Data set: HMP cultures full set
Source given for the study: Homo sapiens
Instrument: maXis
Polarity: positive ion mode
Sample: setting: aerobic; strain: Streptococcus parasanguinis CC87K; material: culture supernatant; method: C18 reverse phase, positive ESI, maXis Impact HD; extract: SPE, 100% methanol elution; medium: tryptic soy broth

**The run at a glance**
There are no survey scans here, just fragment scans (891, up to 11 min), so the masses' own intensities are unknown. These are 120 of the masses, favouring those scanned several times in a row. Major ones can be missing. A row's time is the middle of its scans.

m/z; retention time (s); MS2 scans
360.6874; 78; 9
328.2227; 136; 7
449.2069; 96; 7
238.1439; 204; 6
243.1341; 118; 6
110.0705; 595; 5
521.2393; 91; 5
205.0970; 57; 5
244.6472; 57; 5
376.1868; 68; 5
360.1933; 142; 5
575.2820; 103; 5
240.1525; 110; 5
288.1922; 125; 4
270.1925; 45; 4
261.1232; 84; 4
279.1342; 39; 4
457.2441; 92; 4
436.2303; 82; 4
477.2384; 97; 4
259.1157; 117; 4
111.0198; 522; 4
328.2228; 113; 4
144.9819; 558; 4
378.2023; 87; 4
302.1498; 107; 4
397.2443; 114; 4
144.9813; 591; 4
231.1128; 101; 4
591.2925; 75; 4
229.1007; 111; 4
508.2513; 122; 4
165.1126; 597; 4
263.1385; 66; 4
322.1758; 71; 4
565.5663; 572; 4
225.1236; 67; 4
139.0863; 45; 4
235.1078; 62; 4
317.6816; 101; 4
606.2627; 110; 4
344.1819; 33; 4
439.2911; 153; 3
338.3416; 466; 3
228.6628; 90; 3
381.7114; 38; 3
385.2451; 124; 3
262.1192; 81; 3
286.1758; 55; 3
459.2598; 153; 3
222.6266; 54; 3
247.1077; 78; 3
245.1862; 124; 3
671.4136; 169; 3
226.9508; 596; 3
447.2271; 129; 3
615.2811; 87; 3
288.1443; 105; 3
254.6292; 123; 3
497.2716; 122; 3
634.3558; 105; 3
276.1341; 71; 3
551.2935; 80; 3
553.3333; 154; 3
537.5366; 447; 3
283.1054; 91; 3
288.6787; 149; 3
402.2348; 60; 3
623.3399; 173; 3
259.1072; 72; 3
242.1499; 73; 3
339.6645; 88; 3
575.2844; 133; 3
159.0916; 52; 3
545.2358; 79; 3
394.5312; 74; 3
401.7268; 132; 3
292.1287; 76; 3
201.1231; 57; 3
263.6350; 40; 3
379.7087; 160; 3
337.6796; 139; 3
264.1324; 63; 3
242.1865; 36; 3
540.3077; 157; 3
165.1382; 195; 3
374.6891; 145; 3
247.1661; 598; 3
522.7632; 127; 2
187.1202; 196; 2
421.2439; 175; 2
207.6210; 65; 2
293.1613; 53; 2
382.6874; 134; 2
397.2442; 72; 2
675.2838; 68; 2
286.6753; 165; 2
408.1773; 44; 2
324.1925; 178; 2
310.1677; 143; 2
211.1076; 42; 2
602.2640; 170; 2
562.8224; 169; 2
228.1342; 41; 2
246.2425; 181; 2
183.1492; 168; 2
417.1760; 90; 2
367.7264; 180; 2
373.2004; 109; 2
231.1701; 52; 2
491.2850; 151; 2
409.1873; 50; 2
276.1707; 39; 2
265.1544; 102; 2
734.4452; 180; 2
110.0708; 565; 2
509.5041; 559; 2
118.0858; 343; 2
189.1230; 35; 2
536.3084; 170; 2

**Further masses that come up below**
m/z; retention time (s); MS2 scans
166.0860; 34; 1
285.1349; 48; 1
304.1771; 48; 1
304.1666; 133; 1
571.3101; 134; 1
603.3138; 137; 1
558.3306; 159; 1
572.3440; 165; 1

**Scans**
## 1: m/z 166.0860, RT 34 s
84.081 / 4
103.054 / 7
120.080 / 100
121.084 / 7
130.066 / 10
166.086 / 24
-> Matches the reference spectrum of Phenylalanine. Formula C9H11NO2, ion [M+H]+, structure NC(Cc1ccccc1)C(=O)O. Belongs to Organic acids and derivatives / Carboxylic acids and derivatives.
Fragment ions:
  103.054: C8H7+
  120.080: C8H10N+
  166.086: C9H12NO2+ precursor

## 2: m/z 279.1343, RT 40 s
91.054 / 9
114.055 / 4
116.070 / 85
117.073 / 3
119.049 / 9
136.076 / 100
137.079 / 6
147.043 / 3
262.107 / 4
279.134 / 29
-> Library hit: tyrosyl-proline; C14H18N2O4; [M+H]+; C(c1ccc(O)cc1)C(N)C(=O)N1CCCC1C(=O)O. Class: Organic acids and derivatives / Carboxylic acids and derivatives.
Fragment ions:
  91.054: C7H7+ benzyl/tropylium
  114.055: C5H8NO2+
  116.070: C5H10NO2+
  119.049: C8H7O+
  136.076: C8H10NO+ tyrosine immonium
  147.043: C9H7O2+
  262.107: C14H16NO4+
  279.134: C14H19N2O4+ precursor

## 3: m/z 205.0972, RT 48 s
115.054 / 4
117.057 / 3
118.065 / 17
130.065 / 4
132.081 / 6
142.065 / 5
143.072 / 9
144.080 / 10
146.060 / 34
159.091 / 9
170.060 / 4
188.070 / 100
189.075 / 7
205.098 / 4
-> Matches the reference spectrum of Tryptophan. Formula C11H12N2O2, ion [M+H]+, structure NC(Cc1c[nH]c2ccccc12)C(=O)O. Could also be O=C(O)CNCc1c[nH]c2ccccc12. Compound class: Organoheterocyclic compounds > Indoles and derivatives.
Fragment ions:
  115.054: C9H7+
  118.065: C8H8N+
  130.065: C9H8N+
  132.081: C9H10N+
  142.065: C10H8N+
  144.080: C10H10N+
  146.060: C9H8NO+
  159.091: C10H11N2+
  170.060: C11H8NO+
  188.070: C11H10NO2+
  205.098: C11H13N2O2+ precursor

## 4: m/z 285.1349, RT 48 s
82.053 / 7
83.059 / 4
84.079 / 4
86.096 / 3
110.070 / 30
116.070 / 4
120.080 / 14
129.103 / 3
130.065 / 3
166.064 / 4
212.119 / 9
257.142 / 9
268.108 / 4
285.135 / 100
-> [M+H]+ of C15H16N4O2; a weak lead is CYCLO(-HIS-PHE), O=C1NC(Cc2cnc[nH]2)C(=O)NC1Cc1ccccc1 or something close to it. (p = 0.69). Likely class: Carboxylic acids and derivatives.
Fragment ions:
  83.059: C4H7N2+
  84.079: C5H10N+
  86.096: C5H12N+
  110.070: C5H8N3+
  116.070: C5H10NO2+
  120.080: C8H10N+
  130.065: C9H8N+
  166.064: C12H8N+
  268.108: C15H14N3O2+
  285.135: C15H17N4O2+ precursor

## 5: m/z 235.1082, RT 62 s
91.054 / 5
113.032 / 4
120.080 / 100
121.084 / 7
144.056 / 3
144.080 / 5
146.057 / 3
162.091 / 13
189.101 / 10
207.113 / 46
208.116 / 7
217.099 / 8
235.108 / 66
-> [M+H]+ of C12H14N2O3; a weak lead is CYCLO(-PHE-SER), O=C1NC(Cc2ccccc2)C(=O)NC1CO or something close to it. (p = 0.59). Likely class: Carboxylic acids and derivatives.
Fragment ions:
  91.054: C7H7+
  120.080: C8H10N+
  144.080: C10H10N+
  162.091: C10H12NO+
  189.101: C11H13N2O+
  207.113: C11H15N2O2+
  235.108: C12H15N2O3+ precursor

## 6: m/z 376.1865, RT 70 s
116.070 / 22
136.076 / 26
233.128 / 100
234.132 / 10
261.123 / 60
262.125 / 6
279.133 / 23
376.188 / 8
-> Likely Pro-Tyr-Pro, O=C(NC(Cc1ccc(O)cc1)C(=O)N1CCCC1C(=O)O)C1CCCN1 or a close isomer (C19H25N3O5, [M+H]+). (p = 0.74).
Fragment ions:
  116.070: C5H10NO2+
  136.076: C8H10NO+
  233.128: C13H17N2O2+
  261.123: C14H17N2O3+
  279.133: C14H19N2O4+
  376.188: C19H26N3O5+ precursor

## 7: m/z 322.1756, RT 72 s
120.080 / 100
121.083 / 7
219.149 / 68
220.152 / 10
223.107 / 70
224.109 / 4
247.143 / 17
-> Likely Val-Phe-Gly, CC(C)C(N)C(=O)NC(Cc1ccccc1)C(=O)NCC(=O)O or a close isomer (C16H23N3O4, [M+H]+). (p = 0.79). Likely class: Polypeptides.
Fragment ions:
  120.080: C8H10N+
  219.149: C13H19N2O+
  223.107: C11H15N2O3+
  247.143: C14H19N2O2+

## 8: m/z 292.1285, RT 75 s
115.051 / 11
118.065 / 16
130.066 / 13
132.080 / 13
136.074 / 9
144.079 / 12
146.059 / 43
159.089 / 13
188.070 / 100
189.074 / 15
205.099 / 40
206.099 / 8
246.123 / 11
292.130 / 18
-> Likely NC(CO)C(=O)NC(Cc1c[nH]c2ccccc12)C(=O)O or a close isomer (C14H17N3O4, [M+H]+). (p = 0.73). Likely class: Carboxylic acids and derivatives.
Fragment ions:
  115.051: C4H7N2O2+
  118.065: C8H8N+
  130.066: C9H8N+
  132.080: C9H10N+
  136.074: C8H10NO+
  144.079: C10H10N+
  146.059: C9H8NO+
  188.070: C11H10NO2+
  246.123: C13H16N3O2+
  292.130: C14H18N3O4+ precursor

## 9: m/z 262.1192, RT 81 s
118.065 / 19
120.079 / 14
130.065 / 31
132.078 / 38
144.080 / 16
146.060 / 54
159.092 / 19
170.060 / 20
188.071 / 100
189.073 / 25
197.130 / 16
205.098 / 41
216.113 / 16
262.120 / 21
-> [M+H]+ of C13H15N3O3; a weak lead is Glycyl-tryptophan, NCC(=O)NC(Cc1c[nH]c2ccccc12)C(=O)O or something close to it. (p = 0.65). Likely class: Carboxylic acids and derivatives.
Fragment ions:
  118.065: C8H8N+
  120.079: C8H10N+
  130.065: C9H8N+
  144.080: C10H10N+
  146.060: C9H8NO+
  159.092: C10H11N2+
  170.060: C11H8NO+
  188.071: C11H10NO2+
  216.113: C12H14N3O+
  262.120: C13H16N3O3+ precursor

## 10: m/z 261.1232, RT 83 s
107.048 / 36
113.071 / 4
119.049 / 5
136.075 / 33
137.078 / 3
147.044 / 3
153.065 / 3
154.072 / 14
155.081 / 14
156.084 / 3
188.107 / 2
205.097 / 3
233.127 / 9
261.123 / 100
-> C14H16N2O3, [M+H]+: cyclo(tyrosyl-prolyl) or an isomer (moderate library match). O=C1C(Cc2ccc(O)cc2)N=C(O)C2CCCN12. Class: Carboxylic acids and derivatives.
Fragment ions:
  107.048: C7H7O+
  113.071: C5H9N2O+
  119.049: C8H7O+
  136.075: C8H10NO+
  147.044: C9H7O2+
  153.065: C7H9N2O2+
  154.072: C7H10N2O2+•
  155.081: C7H11N2O2+
  188.107: C12H14NO+
  233.127: C13H17N2O2+
  261.123: C14H17N2O3+ precursor

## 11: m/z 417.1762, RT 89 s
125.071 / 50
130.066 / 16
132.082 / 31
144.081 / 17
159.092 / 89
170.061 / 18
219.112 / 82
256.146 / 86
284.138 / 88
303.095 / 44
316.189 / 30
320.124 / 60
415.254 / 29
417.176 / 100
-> Likely O=C(O)CC(NC(=O)C(Cc1c[nH]c2ccccc12)NC(=O)C1CCCN1)C(=O)O or a close isomer (C20H24N4O6, [M+H]+). (p = 0.77).
Fragment ions:
  125.071: C6H9N2O+
  130.066: C9H8N+
  144.081: C10H10N+
  159.092: C10H11N2+
  170.061: C11H8NO+
  219.112: C12H15N2O2+
  256.146: C17H20O2+•
  284.138: C16H18N3O2+
  303.095: C15H15N2O5+
  316.189: C17H24N4O2+•
  320.124: C15H18N3O5+
  417.176: C20H25N4O6+ precursor

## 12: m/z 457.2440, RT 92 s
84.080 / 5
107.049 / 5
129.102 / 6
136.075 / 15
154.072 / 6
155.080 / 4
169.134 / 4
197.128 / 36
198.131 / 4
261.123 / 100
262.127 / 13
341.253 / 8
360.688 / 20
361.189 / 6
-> [M+H]+ of C24H32N4O5; a weak lead is Mabetailiamide, CC(C)C1NC(=O)C2CCCN2C(=O)C(Cc2ccc(O)cc2)NC(=O)C2CCCN2C1=O or something close to it. (p = 0.55). Likely class: Carboxylic acids and derivatives.
Fragment ions:
  84.080: C5H10N+
  107.049: C7H7O+
  129.102: C6H13N2O+
  136.075: C8H10NO+
  155.080: C7H11N2O2+
  197.128: C10H17N2O2+
  261.123: C14H17N2O3+

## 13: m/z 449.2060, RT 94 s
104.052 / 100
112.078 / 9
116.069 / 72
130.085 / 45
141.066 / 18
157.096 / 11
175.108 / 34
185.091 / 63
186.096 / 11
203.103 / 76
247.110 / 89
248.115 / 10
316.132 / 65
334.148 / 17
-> Likely CSCCC(NC(=O)C(NC(=O)C(N)C(C)O)C(C)O)C(=O)N1CCCC1C(=O)O or a close isomer (C18H32N4O7S, [M+H]+). (p = 0.78). Likely class: Carboxylic acids and derivatives.
Fragment ions:
  104.052: C4H10NS+
  116.069: C5H10NO2+
  141.066: C6H9N2O2+
  157.096: C7H13N2O2+
  175.108: C7H15N2O3+
  185.091: C8H13N2O3+
  203.103: C8H15N2O4+
  247.110: C10H19N2O3S+
  316.132: C13H22N3O4S+
  334.148: C12H22N4O7+•

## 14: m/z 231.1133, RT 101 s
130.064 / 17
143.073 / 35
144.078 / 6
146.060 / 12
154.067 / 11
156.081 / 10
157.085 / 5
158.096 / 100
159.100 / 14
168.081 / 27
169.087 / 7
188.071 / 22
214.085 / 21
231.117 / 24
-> Tentative: Tetrahydroharman-3-carboxylic acid (C13H14N2O2, [M+H]+), CC1NC(C(=O)O)Cc2c1[nH]c1ccccc21, or a close isomer. Belongs to Alkaloids and derivatives / Harmala alkaloids.
Fragment ions:
  130.064: C9H8N+
  143.073: C10H9N+•
  146.060: C9H8NO+
  156.081: C11H10N+
  158.096: C11H12N+
  168.081: C12H10N+
  188.071: C11H10NO2+
  214.085: C13H12NO2+

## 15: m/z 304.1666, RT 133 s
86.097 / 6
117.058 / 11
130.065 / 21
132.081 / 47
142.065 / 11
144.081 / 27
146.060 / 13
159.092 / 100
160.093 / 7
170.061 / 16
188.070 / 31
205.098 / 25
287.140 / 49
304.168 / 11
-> [M+H]+ of C16H21N3O3; a weak lead is tryptophylvaline, CC(C)C(NC(=O)C(N)Cc1c[nH]c2ccccc12)C(=O)O or something close to it. (p = 0.57). Likely class: Carboxylic acids and derivatives.
Fragment ions:
  86.097: C5H12N+
  117.058: C8H7N+•
  130.065: C9H8N+
  132.081: C9H10N+
  142.065: C10H8N+
  144.081: C10H10N+
  146.060: C9H8NO+
  159.092: C10H11N2+
  188.070: C11H10NO2+
  205.098: C11H13N2O2+
  287.140: C16H19N2O3+
  304.168: C16H22N3O3+ precursor

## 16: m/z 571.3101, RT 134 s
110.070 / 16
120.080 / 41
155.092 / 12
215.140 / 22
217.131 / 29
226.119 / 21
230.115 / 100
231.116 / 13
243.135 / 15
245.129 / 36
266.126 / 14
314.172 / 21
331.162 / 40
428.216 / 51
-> [M+H]+ of C25H42N6O9; a weak lead is CCC(C)C(NC(=O)C(N)CCC(=O)O)C(=O)NC(C(=O)N1CCCC1C(=O)NC(CC(N)=O)C(=O)O)C(C)C or something close to it. (p = 0.51).
Fragment ions:
  110.070: C5H8N3+
  120.080: C8H10N+
  155.092: C6H11N4O+
  215.140: C10H19N2O3+
  243.135: C12H15N6+
  245.129: C14H17N2O2+
Possible structures for C25H42N6O9 [M+H]+ (probability):
  CCC(C)C(NC(=O)C(N)CCC(=O)O)C(=O)NC(C(=O)N1CCCC1C(=O)NC(CC(N)=O)C(=O)O)C(C)C, p=0.13
  other, p=0.87

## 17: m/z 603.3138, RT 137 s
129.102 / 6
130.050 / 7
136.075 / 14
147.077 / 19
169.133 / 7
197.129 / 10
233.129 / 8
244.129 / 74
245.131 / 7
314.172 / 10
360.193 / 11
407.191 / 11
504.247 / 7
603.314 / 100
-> Likely CC(C)C(N)C(=O)N1CCCC1C(=O)NC(Cc1ccc(O)cc1)C(=O)N1CCCC1C(=O)NC(CCC(N)=O)C(=O)O or a close isomer (C29H42N6O8, [M+H]+). (p = 0.75). Likely class: Polypeptides.
Fragment ions:
  129.102: C6H13N2O+
  130.050: C5H8NO3+
  136.075: C8H10NO+
  147.077: C5H11N2O3+
  169.133: C9H17N2O+
  197.129: C10H17N2O2+
  233.129: C13H17N2O2+
  244.129: C10H18N3O4+
  407.191: C19H27N4O6+
  603.314: C29H43N6O8+ precursor

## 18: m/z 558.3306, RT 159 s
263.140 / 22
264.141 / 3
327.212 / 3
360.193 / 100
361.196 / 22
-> Likely CC(C)C(N)C(=O)NC(C(=O)N1CCCC1C(=O)N1CCCC1C(=O)NC(Cc1ccccc1)C(=O)O)C(C)C or a close isomer (C29H43N5O6, [M+H]+). (p = 0.77). Likely class: Polypeptides.
Fragment ions:
  360.193: C19H26N3O4+

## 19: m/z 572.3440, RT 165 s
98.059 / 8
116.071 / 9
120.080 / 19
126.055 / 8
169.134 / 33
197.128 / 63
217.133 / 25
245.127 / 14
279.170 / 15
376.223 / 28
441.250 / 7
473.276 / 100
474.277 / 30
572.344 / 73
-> [M+H]+ of C30H45N5O6; a weak lead is CC(C)CC(NC(=O)C(Cc1ccccc1)NC(=O)C1CCCN1C(=O)C1CCCN1C(=O)C(N)C(C)C)C(=O)O or something close to it. (p = 0.55). Likely class: Polypeptides.
Fragment ions:
  98.059: C5H8NO+
  116.071: C5H10NO2+
  120.080: C8H10N+
  126.055: C6H8NO2+
  169.134: C9H17N2O+
  197.128: C10H17N2O2+
  217.133: C13H17N2O+
  245.127: C14H17N2O2+
  279.170: C15H23N2O3+
  473.276: C25H37N4O5+
  572.344: C30H46N5O6+ precursor

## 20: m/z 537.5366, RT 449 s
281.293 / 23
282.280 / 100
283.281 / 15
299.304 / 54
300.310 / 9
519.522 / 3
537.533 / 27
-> [M+H]+ of C34H68N2O2; a weak lead is N-[2-(hexadecanoylamino)ethyl]hexadecanamide, CCCCCCCCCCCCCCCC(=O)NCCNC(=O)CCCCCCCCCCCCCCC or something close to it. (p = 0.67). Likely class: Fatty Acyls.
Fragment ions:
  281.293: C18H37N2+
  282.280: C18H36NO+
  299.304: C18H39N2O+
  537.533: C34H69N2O2+ precursor

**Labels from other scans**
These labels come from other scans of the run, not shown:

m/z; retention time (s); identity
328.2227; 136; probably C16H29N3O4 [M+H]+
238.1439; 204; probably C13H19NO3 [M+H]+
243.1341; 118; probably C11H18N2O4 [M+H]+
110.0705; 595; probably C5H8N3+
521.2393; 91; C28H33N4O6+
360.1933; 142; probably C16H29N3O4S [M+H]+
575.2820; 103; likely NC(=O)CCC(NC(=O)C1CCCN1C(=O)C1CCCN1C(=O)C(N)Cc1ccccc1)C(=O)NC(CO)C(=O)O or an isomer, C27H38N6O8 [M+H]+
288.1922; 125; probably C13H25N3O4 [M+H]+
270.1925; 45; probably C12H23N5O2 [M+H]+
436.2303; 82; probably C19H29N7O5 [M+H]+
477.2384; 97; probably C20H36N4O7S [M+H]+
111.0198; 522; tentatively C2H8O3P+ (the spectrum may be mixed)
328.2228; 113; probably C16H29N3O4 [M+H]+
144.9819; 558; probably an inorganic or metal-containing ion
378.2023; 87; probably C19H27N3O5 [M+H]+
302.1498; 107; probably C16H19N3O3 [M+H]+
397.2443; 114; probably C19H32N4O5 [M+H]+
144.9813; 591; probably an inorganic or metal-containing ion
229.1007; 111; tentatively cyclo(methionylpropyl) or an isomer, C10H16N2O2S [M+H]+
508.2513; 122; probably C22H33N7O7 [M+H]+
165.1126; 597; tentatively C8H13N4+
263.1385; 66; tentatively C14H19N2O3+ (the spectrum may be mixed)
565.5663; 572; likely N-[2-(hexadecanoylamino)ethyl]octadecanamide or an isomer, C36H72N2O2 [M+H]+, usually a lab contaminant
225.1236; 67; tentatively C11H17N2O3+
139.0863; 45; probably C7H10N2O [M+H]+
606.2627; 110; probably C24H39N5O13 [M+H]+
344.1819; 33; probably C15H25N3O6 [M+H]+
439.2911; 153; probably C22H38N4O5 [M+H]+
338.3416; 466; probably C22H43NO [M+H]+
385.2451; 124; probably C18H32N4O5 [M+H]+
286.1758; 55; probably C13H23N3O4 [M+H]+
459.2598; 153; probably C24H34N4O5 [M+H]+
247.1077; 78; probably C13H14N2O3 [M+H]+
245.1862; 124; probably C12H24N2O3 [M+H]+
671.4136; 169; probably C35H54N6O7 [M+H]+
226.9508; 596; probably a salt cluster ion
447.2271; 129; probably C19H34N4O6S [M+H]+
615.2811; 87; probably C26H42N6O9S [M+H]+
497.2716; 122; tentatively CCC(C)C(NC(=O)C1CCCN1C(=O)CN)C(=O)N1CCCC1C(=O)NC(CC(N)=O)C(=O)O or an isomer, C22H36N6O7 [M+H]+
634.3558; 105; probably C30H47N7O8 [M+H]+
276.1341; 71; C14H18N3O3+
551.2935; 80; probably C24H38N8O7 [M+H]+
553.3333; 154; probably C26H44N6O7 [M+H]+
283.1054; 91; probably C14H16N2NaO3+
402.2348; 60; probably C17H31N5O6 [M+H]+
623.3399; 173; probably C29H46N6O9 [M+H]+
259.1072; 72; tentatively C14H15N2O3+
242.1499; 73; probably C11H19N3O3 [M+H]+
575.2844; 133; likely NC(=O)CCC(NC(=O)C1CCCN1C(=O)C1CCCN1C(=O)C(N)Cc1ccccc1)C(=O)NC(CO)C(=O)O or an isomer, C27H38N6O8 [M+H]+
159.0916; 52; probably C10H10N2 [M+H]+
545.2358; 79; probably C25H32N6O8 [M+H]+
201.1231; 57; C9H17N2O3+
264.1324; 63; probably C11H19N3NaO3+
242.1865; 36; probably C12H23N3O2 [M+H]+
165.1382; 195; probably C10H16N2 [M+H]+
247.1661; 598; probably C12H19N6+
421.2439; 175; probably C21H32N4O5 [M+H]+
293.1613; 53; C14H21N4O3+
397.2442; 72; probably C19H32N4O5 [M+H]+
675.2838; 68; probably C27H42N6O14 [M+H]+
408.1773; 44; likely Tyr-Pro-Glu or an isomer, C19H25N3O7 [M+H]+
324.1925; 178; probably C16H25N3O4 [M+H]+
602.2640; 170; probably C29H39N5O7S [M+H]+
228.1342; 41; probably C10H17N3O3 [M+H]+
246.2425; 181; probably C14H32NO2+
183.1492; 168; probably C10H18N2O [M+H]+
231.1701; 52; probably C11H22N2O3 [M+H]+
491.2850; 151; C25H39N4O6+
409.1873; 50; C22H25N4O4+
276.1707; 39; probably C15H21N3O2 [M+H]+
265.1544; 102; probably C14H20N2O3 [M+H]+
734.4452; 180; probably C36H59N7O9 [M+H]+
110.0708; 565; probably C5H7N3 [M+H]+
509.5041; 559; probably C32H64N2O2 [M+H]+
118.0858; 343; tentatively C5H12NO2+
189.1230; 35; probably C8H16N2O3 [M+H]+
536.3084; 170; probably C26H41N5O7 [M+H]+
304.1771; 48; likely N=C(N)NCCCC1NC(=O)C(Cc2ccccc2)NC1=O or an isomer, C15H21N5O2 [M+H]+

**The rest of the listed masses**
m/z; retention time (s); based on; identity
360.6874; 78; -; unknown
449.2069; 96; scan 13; likely CSCCC(NC(=O)C(NC(=O)C(N)C(C)O)C(C)O)C(=O)N1CCCC1C(=O)O or an isomer, C18H32N4O7S [M+H]+
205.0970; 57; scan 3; putatively Tryptophan or an isomer, C11H12N2O2 [M+H]+
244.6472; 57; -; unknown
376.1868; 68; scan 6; likely Pro-Tyr-Pro or an isomer, C19H25N3O5 [M+H]+
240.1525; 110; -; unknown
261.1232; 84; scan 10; tentatively cyclo(tyrosyl-prolyl) or an isomer, C14H16N2O3 [M+H]+
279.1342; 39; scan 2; putatively tyrosyl-proline, C14H18N2O4 [M+H]+
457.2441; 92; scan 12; tentatively Mabetailiamide or an isomer, C24H32N4O5 [M+H]+
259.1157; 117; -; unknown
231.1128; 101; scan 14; tentatively Tetrahydroharman-3-carboxylic acid or an isomer, C13H14N2O2 [M+H]+
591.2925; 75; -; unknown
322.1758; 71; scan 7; likely Val-Phe-Gly or an isomer, C16H23N3O4 [M+H]+
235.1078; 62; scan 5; tentatively CYCLO(-PHE-SER) or an isomer, C12H14N2O3 [M+H]+
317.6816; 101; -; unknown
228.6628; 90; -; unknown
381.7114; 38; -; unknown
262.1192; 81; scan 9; tentatively Glycyl-tryptophan or an isomer, C13H15N3O3 [M+H]+
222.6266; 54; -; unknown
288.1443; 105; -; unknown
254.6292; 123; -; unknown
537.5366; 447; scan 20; tentatively N-[2-(hexadecanoylamino)ethyl]hexadecanamide or an isomer, C34H68N2O2 [M+H]+, usually a lab contaminant
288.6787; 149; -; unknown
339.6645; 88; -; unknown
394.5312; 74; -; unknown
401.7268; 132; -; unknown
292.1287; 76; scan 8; likely NC(CO)C(=O)NC(Cc1c[nH]c2ccccc12)C(=O)O or an isomer, C14H17N3O4 [M+H]+
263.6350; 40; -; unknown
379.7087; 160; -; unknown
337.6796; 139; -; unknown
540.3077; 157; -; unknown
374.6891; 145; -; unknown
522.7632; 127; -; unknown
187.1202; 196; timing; probably [M+Na]+ of the molecule that gives 165.1382 (C10H16N2)
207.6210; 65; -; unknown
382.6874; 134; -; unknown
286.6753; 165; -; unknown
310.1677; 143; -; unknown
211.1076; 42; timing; probably [M+H-NH3]+ of the molecule that gives 228.1342 (C10H17N3O3)
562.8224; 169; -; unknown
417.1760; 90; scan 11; likely O=C(O)CC(NC(=O)C(Cc1c[nH]c2ccccc12)NC(=O)C1CCCN1)C(=O)O or an isomer, C20H24N4O6 [M+H]+
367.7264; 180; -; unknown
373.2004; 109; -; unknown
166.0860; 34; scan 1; putatively Phenylalanine, C9H11NO2 [M+H]+
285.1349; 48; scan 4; tentatively CYCLO(-HIS-PHE) or an isomer, C15H16N4O2 [M+H]+
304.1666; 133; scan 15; tentatively tryptophylvaline or an isomer, C16H21N3O3 [M+H]+
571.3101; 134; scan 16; tentatively CCC(C)C(NC(=O)C(N)CCC(=O)O)C(=O)NC(C(=O)N1CCCC1C(=O)NC(CC(N)=O)C(=O)O)C(C)C or an isomer, C25H42N6O9 [M+H]+
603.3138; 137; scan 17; likely CC(C)C(N)C(=O)N1CCCC1C(=O)NC(Cc1ccc(O)cc1)C(=O)N1CCCC1C(=O)NC(CCC(N)=O)C(=O)O or an isomer, C29H42N6O8 [M+H]+
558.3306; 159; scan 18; likely CC(C)C(N)C(=O)NC(C(=O)N1CCCC1C(=O)N1CCCC1C(=O)NC(Cc1ccccc1)C(=O)O)C(C)C or an isomer, C29H43N5O6 [M+H]+
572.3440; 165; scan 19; tentatively CC(C)CC(NC(=O)C(Cc1ccccc1)NC(=O)C1CCCN1C(=O)C1CCCN1C(=O)C(N)C(C)C)C(=O)O or an isomer, C30H45N5O6 [M+H]+

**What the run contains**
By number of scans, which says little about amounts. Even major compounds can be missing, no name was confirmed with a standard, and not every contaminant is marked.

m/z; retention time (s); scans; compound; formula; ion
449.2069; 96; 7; likely CSCCC(NC(=O)C(NC(=O)C(N)C(C)O)C(C)O)C(=O)N1CCCC1C(=O)O or an isomer; C18H32N4O7S; [M+H]+
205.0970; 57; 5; putatively Tryptophan or an isomer; C11H12N2O2; [M+H]+
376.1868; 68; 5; likely Pro-Tyr-Pro or an isomer; C19H25N3O5; [M+H]+
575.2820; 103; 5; likely NC(=O)CCC(NC(=O)C1CCCN1C(=O)C1CCCN1C(=O)C(N)Cc1ccccc1)C(=O)NC(CO)C(=O)O or an isomer; C27H38N6O8; [M+H]+
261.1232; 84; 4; tentatively cyclo(tyrosyl-prolyl) or an isomer; C14H16N2O3; [M+H]+
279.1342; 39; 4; putatively tyrosyl-proline; C14H18N2O4; [M+H]+
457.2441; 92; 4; tentatively Mabetailiamide or an isomer; C24H32N4O5; [M+H]+
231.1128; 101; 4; tentatively Tetrahydroharman-3-carboxylic acid or an isomer; C13H14N2O2; [M+H]+
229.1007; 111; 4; tentatively cyclo(methionylpropyl) or an isomer; C10H16N2O2S; [M+H]+
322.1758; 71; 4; likely Val-Phe-Gly or an isomer; C16H23N3O4; [M+H]+
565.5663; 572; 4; likely N-[2-(hexadecanoylamino)ethyl]octadecanamide or an isomer, usually a lab contaminant; C36H72N2O2; [M+H]+
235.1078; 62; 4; tentatively CYCLO(-PHE-SER) or an isomer; C12H14N2O3; [M+H]+
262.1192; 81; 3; tentatively Glycyl-tryptophan or an isomer; C13H15N3O3; [M+H]+
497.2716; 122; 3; tentatively CCC(C)C(NC(=O)C1CCCN1C(=O)CN)C(=O)N1CCCC1C(=O)NC(CC(N)=O)C(=O)O or an isomer; C22H36N6O7; [M+H]+
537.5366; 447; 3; tentatively N-[2-(hexadecanoylamino)ethyl]hexadecanamide or an isomer, usually a lab contaminant; C34H68N2O2; [M+H]+
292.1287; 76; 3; likely NC(CO)C(=O)NC(Cc1c[nH]c2ccccc12)C(=O)O or an isomer; C14H17N3O4; [M+H]+
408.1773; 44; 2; likely Tyr-Pro-Glu or an isomer; C19H25N3O7; [M+H]+
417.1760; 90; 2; likely O=C(O)CC(NC(=O)C(Cc1c[nH]c2ccccc12)NC(=O)C1CCCN1)C(=O)O or an isomer; C20H24N4O6; [M+H]+
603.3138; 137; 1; likely CC(C)C(N)C(=O)N1CCCC1C(=O)NC(Cc1ccc(O)cc1)C(=O)N1CCCC1C(=O)NC(CCC(N)=O)C(=O)O or an isomer; C29H42N6O8; [M+H]+
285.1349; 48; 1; tentatively CYCLO(-HIS-PHE) or an isomer; C15H16N4O2; [M+H]+
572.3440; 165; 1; tentatively CC(C)CC(NC(=O)C(Cc1ccccc1)NC(=O)C1CCCN1C(=O)C1CCCN1C(=O)C(N)C(C)C)C(=O)O or an isomer; C30H45N5O6; [M+H]+
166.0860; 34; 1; putatively Phenylalanine; C9H11NO2; [M+H]+
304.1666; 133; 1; tentatively tryptophylvaline or an isomer; C16H21N3O3; [M+H]+
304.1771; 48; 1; likely N=C(N)NCCCC1NC(=O)C(Cc2ccccc2)NC1=O or an isomer; C15H21N5O2; [M+H]+
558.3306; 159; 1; likely CC(C)C(N)C(=O)NC(C(=O)N1CCCC1C(=O)N1CCCC1C(=O)NC(Cc1ccccc1)C(=O)O)C(C)C or an isomer; C29H43N5O6; [M+H]+
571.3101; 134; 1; tentatively CCC(C)C(NC(=O)C(N)CCC(=O)O)C(=O)NC(C(=O)N1CCCC1C(=O)NC(CC(N)=O)C(=O)O)C(C)C or an isomer; C25H42N6O9; [M+H]+